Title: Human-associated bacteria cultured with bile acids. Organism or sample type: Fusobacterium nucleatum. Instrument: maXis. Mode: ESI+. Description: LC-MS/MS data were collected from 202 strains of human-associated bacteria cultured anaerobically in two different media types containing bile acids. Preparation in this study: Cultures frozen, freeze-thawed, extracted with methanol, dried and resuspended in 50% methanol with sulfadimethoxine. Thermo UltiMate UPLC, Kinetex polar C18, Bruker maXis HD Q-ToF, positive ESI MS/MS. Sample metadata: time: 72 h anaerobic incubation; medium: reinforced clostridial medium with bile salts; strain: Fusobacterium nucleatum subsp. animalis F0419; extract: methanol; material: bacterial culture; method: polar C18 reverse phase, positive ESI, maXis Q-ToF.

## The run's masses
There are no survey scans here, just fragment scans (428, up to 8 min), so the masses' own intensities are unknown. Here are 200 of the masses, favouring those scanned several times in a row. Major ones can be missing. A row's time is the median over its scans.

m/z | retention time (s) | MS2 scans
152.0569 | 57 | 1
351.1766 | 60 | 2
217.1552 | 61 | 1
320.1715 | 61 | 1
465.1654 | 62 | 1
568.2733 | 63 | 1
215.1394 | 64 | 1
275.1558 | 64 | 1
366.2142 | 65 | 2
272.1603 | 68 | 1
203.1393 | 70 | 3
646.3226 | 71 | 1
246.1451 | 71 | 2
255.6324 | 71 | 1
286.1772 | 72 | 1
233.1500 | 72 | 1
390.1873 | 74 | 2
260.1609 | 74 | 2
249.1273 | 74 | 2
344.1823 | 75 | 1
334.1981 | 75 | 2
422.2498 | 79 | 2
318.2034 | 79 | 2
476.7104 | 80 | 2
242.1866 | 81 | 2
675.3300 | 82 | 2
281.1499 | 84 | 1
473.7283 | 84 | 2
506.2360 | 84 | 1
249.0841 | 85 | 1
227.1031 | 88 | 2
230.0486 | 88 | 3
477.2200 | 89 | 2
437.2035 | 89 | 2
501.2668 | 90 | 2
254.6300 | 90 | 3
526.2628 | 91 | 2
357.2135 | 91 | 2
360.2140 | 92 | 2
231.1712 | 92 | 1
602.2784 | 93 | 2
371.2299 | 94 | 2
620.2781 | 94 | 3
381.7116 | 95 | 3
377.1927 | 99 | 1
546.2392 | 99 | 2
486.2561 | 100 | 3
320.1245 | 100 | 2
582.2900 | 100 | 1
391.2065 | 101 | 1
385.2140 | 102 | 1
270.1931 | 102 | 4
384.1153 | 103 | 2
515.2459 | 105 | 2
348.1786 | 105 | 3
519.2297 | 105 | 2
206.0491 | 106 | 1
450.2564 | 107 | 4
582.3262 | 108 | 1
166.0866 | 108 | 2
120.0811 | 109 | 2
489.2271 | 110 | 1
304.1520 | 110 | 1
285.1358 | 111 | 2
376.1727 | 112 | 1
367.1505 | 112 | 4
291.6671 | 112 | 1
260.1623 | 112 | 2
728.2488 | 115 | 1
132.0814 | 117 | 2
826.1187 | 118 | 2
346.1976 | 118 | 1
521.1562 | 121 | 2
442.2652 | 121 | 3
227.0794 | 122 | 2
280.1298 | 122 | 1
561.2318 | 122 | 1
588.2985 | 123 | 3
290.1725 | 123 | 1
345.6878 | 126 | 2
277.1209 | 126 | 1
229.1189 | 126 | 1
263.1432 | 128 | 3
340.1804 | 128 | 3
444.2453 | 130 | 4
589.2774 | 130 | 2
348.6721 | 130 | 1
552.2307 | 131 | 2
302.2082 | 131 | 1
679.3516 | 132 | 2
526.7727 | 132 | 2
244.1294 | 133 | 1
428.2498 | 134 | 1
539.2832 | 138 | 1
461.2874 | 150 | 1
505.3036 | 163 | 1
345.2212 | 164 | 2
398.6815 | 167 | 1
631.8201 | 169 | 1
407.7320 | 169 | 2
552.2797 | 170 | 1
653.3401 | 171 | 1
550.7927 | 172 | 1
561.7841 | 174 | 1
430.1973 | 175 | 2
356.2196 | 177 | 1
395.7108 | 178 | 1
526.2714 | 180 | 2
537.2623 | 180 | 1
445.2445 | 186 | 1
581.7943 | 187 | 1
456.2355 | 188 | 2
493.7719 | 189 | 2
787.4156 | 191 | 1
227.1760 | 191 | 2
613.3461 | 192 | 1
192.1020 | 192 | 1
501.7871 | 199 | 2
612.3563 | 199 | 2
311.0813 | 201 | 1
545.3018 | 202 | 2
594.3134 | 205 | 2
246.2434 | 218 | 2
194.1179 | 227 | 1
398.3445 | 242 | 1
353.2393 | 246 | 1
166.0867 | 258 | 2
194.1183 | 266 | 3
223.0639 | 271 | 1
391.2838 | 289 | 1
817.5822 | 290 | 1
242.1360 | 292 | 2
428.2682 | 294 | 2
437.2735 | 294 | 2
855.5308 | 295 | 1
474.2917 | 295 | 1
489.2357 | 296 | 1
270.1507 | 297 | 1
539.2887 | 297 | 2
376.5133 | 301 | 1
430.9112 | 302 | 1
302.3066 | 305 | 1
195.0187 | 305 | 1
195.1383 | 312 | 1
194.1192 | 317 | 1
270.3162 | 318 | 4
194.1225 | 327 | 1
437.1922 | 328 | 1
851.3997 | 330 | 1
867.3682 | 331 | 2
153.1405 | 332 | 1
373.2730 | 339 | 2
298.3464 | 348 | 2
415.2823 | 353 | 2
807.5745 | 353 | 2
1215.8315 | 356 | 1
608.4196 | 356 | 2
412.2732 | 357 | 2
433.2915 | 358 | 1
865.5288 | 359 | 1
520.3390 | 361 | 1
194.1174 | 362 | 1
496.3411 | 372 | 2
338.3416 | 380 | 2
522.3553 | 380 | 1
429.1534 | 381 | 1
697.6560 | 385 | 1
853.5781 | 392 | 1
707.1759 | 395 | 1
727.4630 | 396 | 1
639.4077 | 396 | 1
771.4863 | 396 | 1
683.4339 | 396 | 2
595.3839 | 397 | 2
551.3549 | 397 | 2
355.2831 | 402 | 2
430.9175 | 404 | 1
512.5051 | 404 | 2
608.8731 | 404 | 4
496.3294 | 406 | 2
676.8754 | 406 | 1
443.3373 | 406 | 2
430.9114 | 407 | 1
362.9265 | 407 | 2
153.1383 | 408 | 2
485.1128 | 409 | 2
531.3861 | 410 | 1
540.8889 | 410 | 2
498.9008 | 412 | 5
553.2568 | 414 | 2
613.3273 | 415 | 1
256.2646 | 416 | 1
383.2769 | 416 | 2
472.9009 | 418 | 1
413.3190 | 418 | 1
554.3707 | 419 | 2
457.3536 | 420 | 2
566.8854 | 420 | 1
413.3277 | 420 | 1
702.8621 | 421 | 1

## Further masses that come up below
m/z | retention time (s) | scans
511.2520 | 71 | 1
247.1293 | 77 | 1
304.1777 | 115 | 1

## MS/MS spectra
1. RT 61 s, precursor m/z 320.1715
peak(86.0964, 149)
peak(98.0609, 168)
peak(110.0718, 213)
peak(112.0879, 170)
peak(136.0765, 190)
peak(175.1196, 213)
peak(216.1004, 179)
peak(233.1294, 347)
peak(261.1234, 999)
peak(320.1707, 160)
[M+H]+ of C15H21N5O3; a weak lead is N=C(N)NCCCC1NC(=O)C(Cc2ccc(O)cc2)NC1=O or something close to it.
Fragment ions: 86.0964 = C5H12N+; 98.0609 = C5H8NO+; 110.0718 = C5H8N3+; 136.0765 = C8H10NO+; 175.1196 = C6H15N4O2+; 216.1004 = C11H12N4O+•; 233.1294 = C13H17N2O2+ loss of C2H5N3O; 261.1234 = C14H17N2O3+ loss of CH5N3; 320.1707 = C15H22N5O3+ (precursor)

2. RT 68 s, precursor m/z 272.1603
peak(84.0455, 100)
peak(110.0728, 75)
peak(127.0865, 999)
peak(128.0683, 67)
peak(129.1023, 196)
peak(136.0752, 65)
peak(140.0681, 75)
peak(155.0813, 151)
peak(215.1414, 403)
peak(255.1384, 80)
[M+H]+ of C12H21N3O4; a weak lead is Gly-Pro-Val, CC(C)C(NC(=O)C1CCCN1C(=O)CN)C(=O)O or something close to it.
Fragment ions: 127.0865 = C6H11N2O+; 129.1023 = C6H13N2O+; 136.0752 = C8H10NO+; 155.0813 = C7H11N2O2+

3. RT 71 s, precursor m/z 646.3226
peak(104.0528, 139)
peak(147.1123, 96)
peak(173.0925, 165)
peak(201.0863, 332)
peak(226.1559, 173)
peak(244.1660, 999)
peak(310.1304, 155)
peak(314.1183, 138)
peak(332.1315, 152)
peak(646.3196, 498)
[M+H]+ of C27H47N7O9S; probably CSCCC(NC(=O)C(C)NC(=O)C(N)CCC(=O)O)C(=O)NC(C)C(=O)N1CCCC1C(=O)NC(CCCCN)C(=O)O or a near isomer. Class: Polypeptides.
Fragment ions: 104.0528 = C4H10NS+; 147.1123 = C6H15N2O2+; 173.0925 = C7H13N2O3+; 201.0863 = C8H13N2O4+; 226.1559 = C11H20N3O2+; 244.1660 = C11H22N3O3+; 646.3196 = C27H48N7O9S+ (precursor)

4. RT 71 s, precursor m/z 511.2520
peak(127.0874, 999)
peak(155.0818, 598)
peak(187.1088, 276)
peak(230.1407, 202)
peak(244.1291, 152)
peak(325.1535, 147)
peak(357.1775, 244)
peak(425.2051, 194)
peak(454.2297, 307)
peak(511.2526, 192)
[M+H]+ of C22H34N6O8; a weak lead is CC(NC(=O)C1CCCN1C(=O)CNC(=O)C1CC(O)CN1C(=O)C1CCCN1C(=O)CN)C(=O)O or something close to it. Class: Polypeptides.
Fragment ions: 127.0874 = C6H11N2O+; 155.0818 = C7H11N2O2+; 230.1407 = C12H16N5+; 244.1291 = C10H18N3O4+; 325.1535 = C19H21N2O3+; 357.1775 = C15H25N4O6+; 454.2297 = C20H32N5O7+ loss of C2H3NO; 511.2526 = C22H35N6O8+ (precursor)
Chance of each structure for C22H34N6O8 [M+H]+: CC(NC(=O)C1CCCN1C(=O)CNC(=O)C1CC(O)CN1C(=O)C1CCCN1C(=O)CN)C(=O)O, p=35%; not listed, p=65%

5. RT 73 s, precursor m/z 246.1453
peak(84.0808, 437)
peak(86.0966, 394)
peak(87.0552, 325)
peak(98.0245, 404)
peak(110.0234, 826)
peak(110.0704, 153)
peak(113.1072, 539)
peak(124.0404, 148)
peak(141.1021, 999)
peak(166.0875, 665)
[M+H]+ of C10H19N3O4; a weak lead is Asn-Leu, CC(C)CC(NC(=O)C(N)CC(N)=O)C(=O)O or something close to it. Class: Carboxylic acids and derivatives.
Fragment ions: 84.0808 = C5H10N+; 86.0966 = C5H12N+; 87.0552 = C3H7N2O+; 98.0245 = C4H4NO2+; 110.0234 = C5H4NO2+; 110.0704 = C5H8N3+; 113.1072 = C6H13N2+; 141.1021 = C7H13N2O+

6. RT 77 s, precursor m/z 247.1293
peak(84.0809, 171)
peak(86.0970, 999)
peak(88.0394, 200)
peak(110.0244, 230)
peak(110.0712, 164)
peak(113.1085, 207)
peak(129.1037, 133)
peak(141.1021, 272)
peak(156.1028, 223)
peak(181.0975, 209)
[M+H]+ of C10H18N2O5; a weak lead is aspartylleucine, CC(C)CC(NC(=O)C(N)CC(=O)O)C(=O)O or something close to it. Class: Carboxylic acids and derivatives.
Fragment ions: 84.0809 = C5H10N+; 86.0970 = C5H12N+; 88.0394 = C3H6NO2+; 110.0244 = C5H4NO2+; 141.1021 = C7H13N2O+; 156.1028 = C8H14NO2+ loss of C2H5NO3; 181.0975 = C9H13N2O2+

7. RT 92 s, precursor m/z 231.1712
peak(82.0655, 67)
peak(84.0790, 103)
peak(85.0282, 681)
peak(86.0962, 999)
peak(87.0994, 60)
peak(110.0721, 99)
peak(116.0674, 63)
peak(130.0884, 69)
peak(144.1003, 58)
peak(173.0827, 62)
[M+H]+ of C11H22N2O3; a weak lead is ValylIsoleucine, CCC(C)C(NC(=O)C(N)C(C)C)C(=O)O or something close to it. Class: Carboxylic acids and derivatives.
Fragment ions: 82.0655 = C5H8N+; 85.0282 = C4H5O2+; 86.0962 = C5H12N+

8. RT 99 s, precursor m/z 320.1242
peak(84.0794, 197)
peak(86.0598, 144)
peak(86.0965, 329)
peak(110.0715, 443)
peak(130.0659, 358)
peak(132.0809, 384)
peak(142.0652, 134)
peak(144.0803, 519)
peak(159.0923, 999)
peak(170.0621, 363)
[M+H]+ of C15H17N3O5; probably Tryptophyl-Aspartate, NC(Cc1c[nH]c2ccccc12)C(=O)NC(CC(=O)O)C(=O)O or a near isomer.
Fragment ions: 86.0598 = C4H8NO+; 86.0965 = C5H12N+; 110.0715 = C5H8N3+; 130.0659 = C9H8N+; 132.0809 = C9H10N+; 142.0652 = C10H8N+; 144.0803 = C10H10N+; 159.0923 = C10H11N2+

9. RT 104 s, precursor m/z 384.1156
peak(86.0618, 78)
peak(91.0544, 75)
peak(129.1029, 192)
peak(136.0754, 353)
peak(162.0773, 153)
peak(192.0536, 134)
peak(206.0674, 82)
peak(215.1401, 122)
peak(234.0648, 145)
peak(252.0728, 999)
Likely S-N6-succinyladenosine, O=C(O)CC(Nc1ncnc2c1ncn2C1OC(CO)C(O)C1O)C(=O)O (C14H17N5O8, [M+H]+).
Fragment ions: 91.0544 = C7H7+; 129.1029 = C6H13N2O+; 136.0754 = C8H10NO+; 162.0773 = C7H8N5+; 192.0536 = C9H8N2O3+•; 206.0674 = C8H8N5O2+; 234.0648 = C11H10N2O4+•; 252.0728 = C9H10N5O4+ from *n1cnc2c(NC(CC(=O)O)C(=O)O)ncnc21
Chance of each structure for C14H17N5O8 [M+H]+: S-N6-succinyladenosine, O=C(O)CC(Nc1ncnc2c1ncn2C1OC(CO)C(O)C1O)C(=O)O, p=79%; not listed, p=21%

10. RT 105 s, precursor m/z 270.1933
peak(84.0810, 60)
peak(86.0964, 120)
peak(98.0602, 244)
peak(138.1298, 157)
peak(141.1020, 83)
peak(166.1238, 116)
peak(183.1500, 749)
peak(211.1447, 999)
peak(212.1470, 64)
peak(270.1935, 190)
Likely formula C12H23N5O2 ([M+H]+, ion C12H24N5O2+). Class: Carboxylic acids and derivatives.
Fragment ions: 84.0810 = C5H10N+; 86.0964 = C5H12N+; 98.0602 = C5H8NO+; 141.1020 = C7H13N2O+; 183.1500 = C10H19N2O+ loss of C2H5N3O; 211.1447 = C11H19N2O2+ loss of CH5N3; 270.1935 = C12H24N5O2+ (precursor)
Chance of each structure for C12H23N5O2 [M+H]+: cyclo(L-Leu-Arg), CC(C)CC1NC(=O)C(CCCNC(=N)N)NC1=O, p=44%; CCC(C)C1NC(=O)C(CCCNC(=N)N)NC1=O (in silico), p=7%; not listed, p=49%

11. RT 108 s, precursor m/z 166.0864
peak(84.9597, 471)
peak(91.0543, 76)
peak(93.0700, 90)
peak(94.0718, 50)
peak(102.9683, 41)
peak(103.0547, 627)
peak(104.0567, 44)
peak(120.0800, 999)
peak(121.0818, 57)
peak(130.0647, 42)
Likely Phenylalanine, NC(Cc1ccccc1)C(=O)O (C9H11NO2, [M+H]+).
Fragment ions: 91.0543 = C7H7+ benzyl/tropylium; 93.0700 = C7H9+ from *Cc1ccccc1; 103.0547 = C8H7+ loss of CH5NO2; 120.0800 = C8H10N+ phenylalanine immonium; 130.0647 = C9H8N+ loss of 2 H2O
Chance of each structure for C9H11NO2 [M+H]+: Phenylalanine, NC(Cc1ccccc1)C(=O)O, p=87%; not listed, p=13%

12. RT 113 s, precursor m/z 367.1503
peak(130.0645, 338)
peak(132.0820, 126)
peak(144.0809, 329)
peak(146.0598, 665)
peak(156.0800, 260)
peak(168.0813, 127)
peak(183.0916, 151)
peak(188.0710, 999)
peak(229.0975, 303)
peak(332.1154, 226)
Level 2: 1-beta-D-Glucopyranosyl-L-tryptophan | C17H22N2O7 | [M+H]+ | NC(Cc1cn(C2OC(CO)C(O)C(O)C2O)c2ccccc12)C(=O)O Regioisomers cannot be ruled out by MS2.
Fragment ions: 130.0645 = C9H8N+ indolylmethyl (quinolinium); 144.0809 = C10H10N+; 146.0598 = C9H8NO+; 156.0800 = C11H10N+; 168.0813 = C12H10N+; 183.0916 = C12H11N2+; 188.0710 = C11H10NO2+; 229.0975 = C13H13N2O2+

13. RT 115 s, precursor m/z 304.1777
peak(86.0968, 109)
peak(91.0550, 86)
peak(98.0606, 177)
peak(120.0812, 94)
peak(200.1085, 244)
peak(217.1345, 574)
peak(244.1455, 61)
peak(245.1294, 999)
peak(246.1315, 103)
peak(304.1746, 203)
[M+H]+ of C15H21N5O2; probably N=C(N)NCCCC1NC(=O)C(Cc2ccccc2)NC1=O or a near isomer. Class: Carboxylic acids and derivatives.
Fragment ions: 86.0968 = C5H12N+; 91.0550 = C7H7+; 98.0606 = C5H8NO+; 120.0812 = C8H10N+; 217.1345 = C13H17N2O+ loss of C2H5N3O; 244.1455 = C14H18N3O+ loss of CH4N2O; 245.1294 = C14H17N2O2+ loss of CH5N3; 304.1746 = C15H22N5O2+ (precursor)

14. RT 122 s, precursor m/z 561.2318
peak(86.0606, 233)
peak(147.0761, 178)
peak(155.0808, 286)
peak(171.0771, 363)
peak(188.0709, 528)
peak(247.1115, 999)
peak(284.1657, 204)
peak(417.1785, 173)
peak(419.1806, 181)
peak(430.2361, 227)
[M+NH4]+ of C23H34N3O10P; a weak lead is phosphoramidon, CC(C)CC(NP(=O)(O)OC1OC(C)C(O)C(O)C1O)C(=O)NC(Cc1c[nH]c2ccccc12)C(=O)O or something close to it. This scan alone may not settle the call.
Fragment ions: 86.0606 = C4H8NO+; 147.0761 = C5H11N2O3+; 155.0808 = C7H11N2O2+; 188.0709 = C11H10NO2+; 284.1657 = C18H22NO2+; 430.2361 = C21H37NO6P+

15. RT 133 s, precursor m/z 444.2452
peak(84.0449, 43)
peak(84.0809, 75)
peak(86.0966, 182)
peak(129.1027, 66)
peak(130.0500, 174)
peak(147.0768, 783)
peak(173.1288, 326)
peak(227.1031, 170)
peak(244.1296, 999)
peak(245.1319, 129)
Likely formula C19H33N5O7 ([M+H]+, ion C19H34N5O7+).
Fragment ions: 84.0449 = C4H6NO+; 84.0809 = C5H10N+; 86.0966 = C5H12N+; 129.1027 = C6H13N2O+; 130.0500 = C5H8NO3+; 147.0768 = C5H11N2O3+; 173.1288 = C8H17N2O2+; 227.1031 = C10H15N2O4+; 244.1296 = C10H18N3O4+
Chance of each structure for C19H33N5O7 [M+H]+: CCC(C)C(NC(=O)C(N)CO)C(=O)N1CCCC1C(=O)NC(CCC(N)=O)C(=O)O (in silico), p=13%; CC(C)CC(NC(=O)C(N)CO)C(=O)N1CCCC1C(=O)NC(CCC(N)=O)C(=O)O (in silico), p=6%; not listed, p=81%

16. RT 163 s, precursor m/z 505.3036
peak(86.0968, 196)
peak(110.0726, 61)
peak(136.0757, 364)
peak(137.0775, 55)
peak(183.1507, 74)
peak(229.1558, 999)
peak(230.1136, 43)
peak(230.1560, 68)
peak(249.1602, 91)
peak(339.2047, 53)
[M+H]+ of C26H40N4O6; a weak lead is CCC(C)C(NC(=O)C1CCCN1C(=O)C(NC(=O)C(N)Cc1ccc(O)cc1)C(C)CC)C(=O)O or something close to it.
Fragment ions: 86.0968 = C5H12N+; 136.0757 = C8H10NO+; 229.1558 = C11H21N2O3+; 230.1136 = C9H16N3O4+; 249.1602 = C14H21N2O2+
Chance of each structure for C26H40N4O6 [M+H]+: CCC(C)C(NC(=O)C1CCCN1C(=O)C(NC(=O)C(N)Cc1ccc(O)cc1)C(C)CC)C(=O)O, p=38%; CCC(C)C(NC(=O)C1CCCN1C(=O)C(CC(C)C)NC(=O)C(N)Cc1ccc(O)cc1)C(=O)O (in silico), p=3%; CCC(C)C(NC(=O)C(N)Cc1ccc(O)cc1)C(=O)N1CCCC1C(=O)NC(CC(C)C)C(=O)O (in silico), p=3%; not listed, p=56%

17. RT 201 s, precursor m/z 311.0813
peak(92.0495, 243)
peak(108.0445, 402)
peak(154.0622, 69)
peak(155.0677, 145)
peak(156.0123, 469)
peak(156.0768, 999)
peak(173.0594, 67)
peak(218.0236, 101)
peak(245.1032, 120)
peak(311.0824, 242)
Likely Sulfadimethoxine, COc1cc(NS(=O)(=O)c2ccc(N)cc2)nc(OC)n1 (C12H14N4O4S, [M+H]+).
Fragment ions: 92.0495 = C6H6N+ from *c1ccc(N)cc1; 108.0445 = C6H6NO+; 156.0123 = C6H6NO2S+ from *S(=O)(=O)c1ccc(N)cc1; 156.0768 = C6H10N3O2+ from *Nc1cc(OC)nc(OC)n1; 218.0236 = C6H8N3O4S+ from *S(=O)(=O)Nc1cc(OC)nc(OC)n1; 245.1032 = C12H13N4O2+ loss of H2O2S; 311.0824 = C12H15N4O4S+ (precursor)
Chance of each structure for C12H14N4O4S [M+H]+: Sulfadimethoxine, COc1cc(NS(=O)(=O)c2ccc(N)cc2)nc(OC)n1, p=78%; sulphamoprine, COc1cc(OC)nc(NS(=O)(=O)c2ccc(N)cc2)n1, p=9%; Sulfadoxine, COc1ncnc(NS(=O)(=O)c2ccc(N)cc2)c1OC, p=5%; not listed, p=8%

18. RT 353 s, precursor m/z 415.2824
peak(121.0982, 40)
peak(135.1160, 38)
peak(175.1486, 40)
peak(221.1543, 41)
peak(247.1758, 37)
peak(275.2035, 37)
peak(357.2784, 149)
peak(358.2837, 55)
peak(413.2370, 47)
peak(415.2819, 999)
[M+Na]+ of C24H40O4; probably Deoxycholic acid, CC(CCC(=O)O)C1CCC2C3CCC4CC(O)CCC4(C)C3CC(O)C12C or a near isomer. Class: Steroids and steroid derivatives.
Fragment ions: 135.1160 = C10H15+; 175.1486 = C13H19+; 221.1543 = C14H21O2+; 415.2819 = C24H40NaO4+ (precursor)
Chance of each structure for C24H40O4 [M+Na]+: Deoxycholic acid, CC(CCC(=O)O)C1CCC2C3CCC4CC(O)CCC4(C)C3CC(O)C12C, p=33%; CC(CCC(=O)O)C1CCC2C3CCC4CC(O)CCC4(C)C3C(O)CC12C, p=8%; CC(CCC(=O)O)C1CC(O)C2C3CCC4CC(O)CCC4(C)C3CCC12C, p=4%; Avideoxycholic acid, CC(CCC(=O)O)C1C(O)CC2C3CCC4CC(O)CCC4(C)C3CCC21C, p=4%; 1beta,3alpha-Dihydroxy-5beta-cholan-24-oic Acid, CC(CCC(=O)O)C1CCC2C3CCC4CC(O)CC(O)C4(C)C3CCC12C, p=3%; not listed, p=48%

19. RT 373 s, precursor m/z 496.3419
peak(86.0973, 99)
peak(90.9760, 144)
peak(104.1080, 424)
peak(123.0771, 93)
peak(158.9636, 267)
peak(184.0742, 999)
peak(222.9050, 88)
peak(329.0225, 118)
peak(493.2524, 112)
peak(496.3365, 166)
lysophosphatidylcholine; LPC 16:0; C24H50NO7P; [M+H]+. Branching and the place of the chain on the backbone are not determined.
Fragment ions: 86.0973 = C5H12N+; 184.0742 = C5H15NO4P+; 496.3365 = C24H51NO7P+ (precursor)

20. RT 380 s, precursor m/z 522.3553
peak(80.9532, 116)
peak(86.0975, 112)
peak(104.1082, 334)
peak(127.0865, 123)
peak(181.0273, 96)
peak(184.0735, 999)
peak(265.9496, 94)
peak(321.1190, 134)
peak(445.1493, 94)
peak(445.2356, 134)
lysophosphatidylcholine; LPC 18:1; C26H52NO7P; [M+H]+.
Fragment ions: 184.0735 = C5H15NO4P+

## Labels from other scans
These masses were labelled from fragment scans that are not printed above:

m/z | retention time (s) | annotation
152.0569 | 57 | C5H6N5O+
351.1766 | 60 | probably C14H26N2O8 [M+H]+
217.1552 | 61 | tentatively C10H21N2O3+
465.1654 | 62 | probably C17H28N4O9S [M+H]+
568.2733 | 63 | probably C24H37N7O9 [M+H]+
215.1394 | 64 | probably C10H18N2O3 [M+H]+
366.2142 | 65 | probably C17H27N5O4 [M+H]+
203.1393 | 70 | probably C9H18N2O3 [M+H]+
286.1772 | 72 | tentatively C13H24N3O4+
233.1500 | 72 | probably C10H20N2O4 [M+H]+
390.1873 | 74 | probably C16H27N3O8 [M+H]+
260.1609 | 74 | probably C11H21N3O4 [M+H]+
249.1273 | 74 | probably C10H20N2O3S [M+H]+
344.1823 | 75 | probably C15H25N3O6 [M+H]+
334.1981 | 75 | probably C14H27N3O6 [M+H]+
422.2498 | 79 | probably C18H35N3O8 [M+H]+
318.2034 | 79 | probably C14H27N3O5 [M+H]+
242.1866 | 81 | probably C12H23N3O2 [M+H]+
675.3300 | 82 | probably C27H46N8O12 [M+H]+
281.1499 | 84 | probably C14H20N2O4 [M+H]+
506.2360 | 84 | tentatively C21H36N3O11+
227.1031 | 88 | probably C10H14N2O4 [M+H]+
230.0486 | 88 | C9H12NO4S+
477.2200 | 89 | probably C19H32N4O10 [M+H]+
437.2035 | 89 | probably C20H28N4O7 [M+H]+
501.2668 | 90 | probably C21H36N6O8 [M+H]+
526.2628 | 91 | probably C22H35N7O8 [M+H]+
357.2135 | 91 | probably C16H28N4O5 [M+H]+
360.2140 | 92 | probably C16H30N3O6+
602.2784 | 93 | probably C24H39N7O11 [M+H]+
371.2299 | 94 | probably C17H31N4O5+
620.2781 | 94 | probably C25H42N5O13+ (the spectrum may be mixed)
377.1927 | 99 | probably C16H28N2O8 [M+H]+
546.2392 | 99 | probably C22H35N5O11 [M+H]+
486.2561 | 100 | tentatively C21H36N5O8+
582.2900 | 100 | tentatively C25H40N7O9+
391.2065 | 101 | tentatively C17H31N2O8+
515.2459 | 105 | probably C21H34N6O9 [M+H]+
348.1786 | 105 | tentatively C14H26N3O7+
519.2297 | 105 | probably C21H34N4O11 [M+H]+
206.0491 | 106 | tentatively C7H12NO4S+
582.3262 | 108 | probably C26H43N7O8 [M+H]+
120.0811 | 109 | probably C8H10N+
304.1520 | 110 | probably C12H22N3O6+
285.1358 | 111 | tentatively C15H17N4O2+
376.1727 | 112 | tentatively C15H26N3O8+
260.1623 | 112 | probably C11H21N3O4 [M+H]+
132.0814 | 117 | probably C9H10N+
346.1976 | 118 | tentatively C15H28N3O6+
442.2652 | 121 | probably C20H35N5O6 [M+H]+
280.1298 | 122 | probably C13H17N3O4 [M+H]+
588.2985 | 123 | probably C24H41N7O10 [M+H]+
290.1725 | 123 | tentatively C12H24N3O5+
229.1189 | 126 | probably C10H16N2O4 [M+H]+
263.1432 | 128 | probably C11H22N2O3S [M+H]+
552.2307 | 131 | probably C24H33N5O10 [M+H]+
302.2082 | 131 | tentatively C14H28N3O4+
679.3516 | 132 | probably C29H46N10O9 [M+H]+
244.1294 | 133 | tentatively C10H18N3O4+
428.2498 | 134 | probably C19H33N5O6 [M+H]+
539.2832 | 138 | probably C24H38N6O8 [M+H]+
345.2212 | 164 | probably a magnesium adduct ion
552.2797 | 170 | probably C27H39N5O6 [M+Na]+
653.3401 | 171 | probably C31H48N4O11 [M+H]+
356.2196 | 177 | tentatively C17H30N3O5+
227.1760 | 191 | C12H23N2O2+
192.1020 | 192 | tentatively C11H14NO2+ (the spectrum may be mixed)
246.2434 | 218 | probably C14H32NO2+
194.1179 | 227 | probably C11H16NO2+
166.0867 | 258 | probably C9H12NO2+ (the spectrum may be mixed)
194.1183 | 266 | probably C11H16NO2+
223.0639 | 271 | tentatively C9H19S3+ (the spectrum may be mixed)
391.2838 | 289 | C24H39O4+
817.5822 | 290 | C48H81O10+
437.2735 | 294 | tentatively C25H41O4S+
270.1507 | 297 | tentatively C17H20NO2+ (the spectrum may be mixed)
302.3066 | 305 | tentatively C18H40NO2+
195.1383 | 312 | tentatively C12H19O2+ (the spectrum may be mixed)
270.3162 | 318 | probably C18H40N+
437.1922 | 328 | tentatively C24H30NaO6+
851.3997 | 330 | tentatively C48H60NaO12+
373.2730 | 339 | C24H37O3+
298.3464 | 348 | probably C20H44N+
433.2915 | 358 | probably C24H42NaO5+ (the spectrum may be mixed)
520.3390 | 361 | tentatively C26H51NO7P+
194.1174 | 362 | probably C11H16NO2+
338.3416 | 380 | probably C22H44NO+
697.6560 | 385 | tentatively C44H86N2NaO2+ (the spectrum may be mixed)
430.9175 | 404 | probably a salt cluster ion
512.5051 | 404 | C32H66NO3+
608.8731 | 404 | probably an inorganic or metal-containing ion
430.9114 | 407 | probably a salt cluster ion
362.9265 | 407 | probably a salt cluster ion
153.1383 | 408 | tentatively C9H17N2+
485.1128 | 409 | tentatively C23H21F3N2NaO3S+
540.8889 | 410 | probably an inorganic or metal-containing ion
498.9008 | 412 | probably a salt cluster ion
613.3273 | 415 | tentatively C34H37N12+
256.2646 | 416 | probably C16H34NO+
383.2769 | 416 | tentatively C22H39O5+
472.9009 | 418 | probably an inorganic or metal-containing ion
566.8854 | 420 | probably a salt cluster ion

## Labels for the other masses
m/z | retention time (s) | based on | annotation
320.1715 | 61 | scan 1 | tentatively N=C(N)NCCCC1NC(=O)C(Cc2ccc(O)cc2)NC1=O or an isomer, C15H21N5O3 [M+H]+
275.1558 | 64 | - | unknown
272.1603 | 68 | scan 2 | tentatively Gly-Pro-Val or an isomer, C12H21N3O4 [M+H]+
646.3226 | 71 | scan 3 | likely CSCCC(NC(=O)C(C)NC(=O)C(N)CCC(=O)O)C(=O)NC(C)C(=O)N1CCCC1C(=O)NC(CCCCN)C(=O)O or an isomer, C27H47N7O9S [M+H]+
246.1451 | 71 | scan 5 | tentatively Asn-Leu or an isomer, C10H19N3O4 [M+H]+
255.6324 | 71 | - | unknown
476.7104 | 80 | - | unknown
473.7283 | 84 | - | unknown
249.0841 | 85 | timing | probably [M+Na]+ of the molecule that gives 227.1031 (C10H14N2O4)
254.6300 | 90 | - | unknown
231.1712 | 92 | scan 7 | tentatively ValylIsoleucine or an isomer, C11H22N2O3 [M+H]+
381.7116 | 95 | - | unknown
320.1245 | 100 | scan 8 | likely Tryptophyl-Aspartate or an isomer, C15H17N3O5 [M+H]+
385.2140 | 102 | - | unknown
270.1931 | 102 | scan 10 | probably C12H23N5O2 [M+H]+
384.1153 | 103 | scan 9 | likely S-N6-succinyladenosine, C14H17N5O8 [M+H]+
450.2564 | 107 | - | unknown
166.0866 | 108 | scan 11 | likely Phenylalanine, C9H11NO2 [M+H]+
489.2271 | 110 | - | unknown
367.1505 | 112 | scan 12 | putatively 1-beta-D-Glucopyranosyl-L-tryptophan, C17H22N2O7 [M+H]+
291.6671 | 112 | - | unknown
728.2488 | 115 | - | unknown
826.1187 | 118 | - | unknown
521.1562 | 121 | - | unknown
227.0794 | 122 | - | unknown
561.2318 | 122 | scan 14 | tentatively phosphoramidon or an isomer, C23H34N3O10P [M+NH4]+
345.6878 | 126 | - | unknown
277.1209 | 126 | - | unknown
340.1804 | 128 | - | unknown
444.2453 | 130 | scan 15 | probably C19H33N5O7 [M+H]+
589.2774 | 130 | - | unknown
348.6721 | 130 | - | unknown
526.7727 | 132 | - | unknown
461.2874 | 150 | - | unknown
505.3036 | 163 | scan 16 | tentatively CCC(C)C(NC(=O)C1CCCN1C(=O)C(NC(=O)C(N)Cc1ccc(O)cc1)C(C)CC)C(=O)O or an isomer, C26H40N4O6 [M+H]+
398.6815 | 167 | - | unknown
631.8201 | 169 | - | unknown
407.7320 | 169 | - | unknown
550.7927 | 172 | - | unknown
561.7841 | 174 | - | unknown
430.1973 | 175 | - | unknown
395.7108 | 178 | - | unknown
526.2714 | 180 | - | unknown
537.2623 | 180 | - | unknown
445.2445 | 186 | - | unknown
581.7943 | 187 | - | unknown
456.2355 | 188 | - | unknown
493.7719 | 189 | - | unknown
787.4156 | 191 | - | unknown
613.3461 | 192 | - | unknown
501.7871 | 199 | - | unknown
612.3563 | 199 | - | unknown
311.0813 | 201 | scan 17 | likely Sulfadimethoxine, C12H14N4O4S [M+H]+, often an added standard
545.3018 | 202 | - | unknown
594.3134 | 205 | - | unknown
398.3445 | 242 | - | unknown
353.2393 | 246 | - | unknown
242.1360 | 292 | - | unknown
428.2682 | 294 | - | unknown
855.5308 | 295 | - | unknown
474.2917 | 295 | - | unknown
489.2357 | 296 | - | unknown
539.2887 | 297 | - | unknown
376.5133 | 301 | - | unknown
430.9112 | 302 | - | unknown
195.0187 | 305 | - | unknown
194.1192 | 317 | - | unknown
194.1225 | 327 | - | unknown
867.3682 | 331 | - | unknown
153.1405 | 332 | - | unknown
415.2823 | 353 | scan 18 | likely Deoxycholic acid or an isomer, C24H40O4 [M+Na]+
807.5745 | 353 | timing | probably [2M+Na]+ of the molecule that gives 415.2823 (likely Deoxycholic acid or an isomer)
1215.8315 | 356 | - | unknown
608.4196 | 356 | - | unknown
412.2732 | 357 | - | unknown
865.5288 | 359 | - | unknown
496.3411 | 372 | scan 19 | LPC 16:0, C24H50NO7P [M+H]+
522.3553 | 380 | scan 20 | LPC 18:1, C26H52NO7P [M+H]+
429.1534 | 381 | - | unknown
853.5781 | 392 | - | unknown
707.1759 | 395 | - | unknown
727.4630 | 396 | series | probably a PEG-type polymer or detergent, in a series with steps of C2H4O
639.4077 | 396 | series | probably a PEG-type polymer or detergent, in a series with steps of C2H4O
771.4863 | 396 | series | probably a PEG-type polymer or detergent, in a series with steps of C2H4O
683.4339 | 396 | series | probably a PEG-type polymer or detergent, in a series with steps of C2H4O
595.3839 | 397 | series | probably a PEG-type polymer or detergent, in a series with steps of C2H4O
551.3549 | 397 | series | probably a PEG-type polymer or detergent, in a series with steps of C2H4O
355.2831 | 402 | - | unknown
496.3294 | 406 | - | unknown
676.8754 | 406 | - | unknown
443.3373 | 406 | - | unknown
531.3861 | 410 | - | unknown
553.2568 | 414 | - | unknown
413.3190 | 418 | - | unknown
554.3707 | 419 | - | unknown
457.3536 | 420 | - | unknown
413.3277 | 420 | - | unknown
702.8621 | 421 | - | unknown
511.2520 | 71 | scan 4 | tentatively CC(NC(=O)C1CCCN1C(=O)CNC(=O)C1CC(O)CN1C(=O)C1CCCN1C(=O)CN)C(=O)O or an isomer, C22H34N6O8 [M+H]+
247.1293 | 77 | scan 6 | tentatively aspartylleucine or an isomer, C10H18N2O5 [M+H]+
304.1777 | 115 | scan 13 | likely N=C(N)NCCCC1NC(=O)C(Cc2ccccc2)NC1=O or an isomer, C15H21N5O2 [M+H]+

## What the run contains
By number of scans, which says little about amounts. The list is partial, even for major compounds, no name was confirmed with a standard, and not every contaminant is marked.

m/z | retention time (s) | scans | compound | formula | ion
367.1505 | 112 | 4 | putatively 1-beta-D-Glucopyranosyl-L-tryptophan | C17H22N2O7 | [M+H]+
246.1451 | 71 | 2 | tentatively Asn-Leu or an isomer | C10H19N3O4 | [M+H]+
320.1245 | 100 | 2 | likely Tryptophyl-Aspartate or an isomer | C15H17N3O5 | [M+H]+
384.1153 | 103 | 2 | likely S-N6-succinyladenosine | C14H17N5O8 | [M+H]+
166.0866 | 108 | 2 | likely Phenylalanine | C9H11NO2 | [M+H]+
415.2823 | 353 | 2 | likely Deoxycholic acid or an isomer | C24H40O4 | [M+Na]+
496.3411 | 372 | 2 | LPC 16:0 | C24H50NO7P | [M+H]+
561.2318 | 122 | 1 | tentatively phosphoramidon or an isomer | C23H34N3O10P | [M+NH4]+
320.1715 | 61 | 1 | tentatively N=C(N)NCCCC1NC(=O)C(Cc2ccc(O)cc2)NC1=O or an isomer | C15H21N5O3 | [M+H]+
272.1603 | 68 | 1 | tentatively Gly-Pro-Val or an isomer | C12H21N3O4 | [M+H]+
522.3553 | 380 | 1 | LPC 18:1 | C26H52NO7P | [M+H]+
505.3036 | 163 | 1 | tentatively CCC(C)C(NC(=O)C1CCCN1C(=O)C(NC(=O)C(N)Cc1ccc(O)cc1)C(C)CC)C(=O)O or an isomer | C26H40N4O6 | [M+H]+
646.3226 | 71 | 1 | likely CSCCC(NC(=O)C(C)NC(=O)C(N)CCC(=O)O)C(=O)NC(C)C(=O)N1CCCC1C(=O)NC(CCCCN)C(=O)O or an isomer | C27H47N7O9S | [M+H]+
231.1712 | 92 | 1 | tentatively ValylIsoleucine or an isomer | C11H22N2O3 | [M+H]+
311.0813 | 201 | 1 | likely Sulfadimethoxine, often an added standard | C12H14N4O4S | [M+H]+
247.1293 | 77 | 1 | tentatively aspartylleucine or an isomer | C10H18N2O5 | [M+H]+
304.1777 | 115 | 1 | likely N=C(N)NCCCC1NC(=O)C(Cc2ccccc2)NC1=O or an isomer | C15H21N5O2 | [M+H]+
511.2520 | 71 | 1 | tentatively CC(NC(=O)C1CCCN1C(=O)CNC(=O)C1CC(O)CN1C(=O)C1CCCN1C(=O)CN)C(=O)O or an isomer | C22H34N6O8 | [M+H]+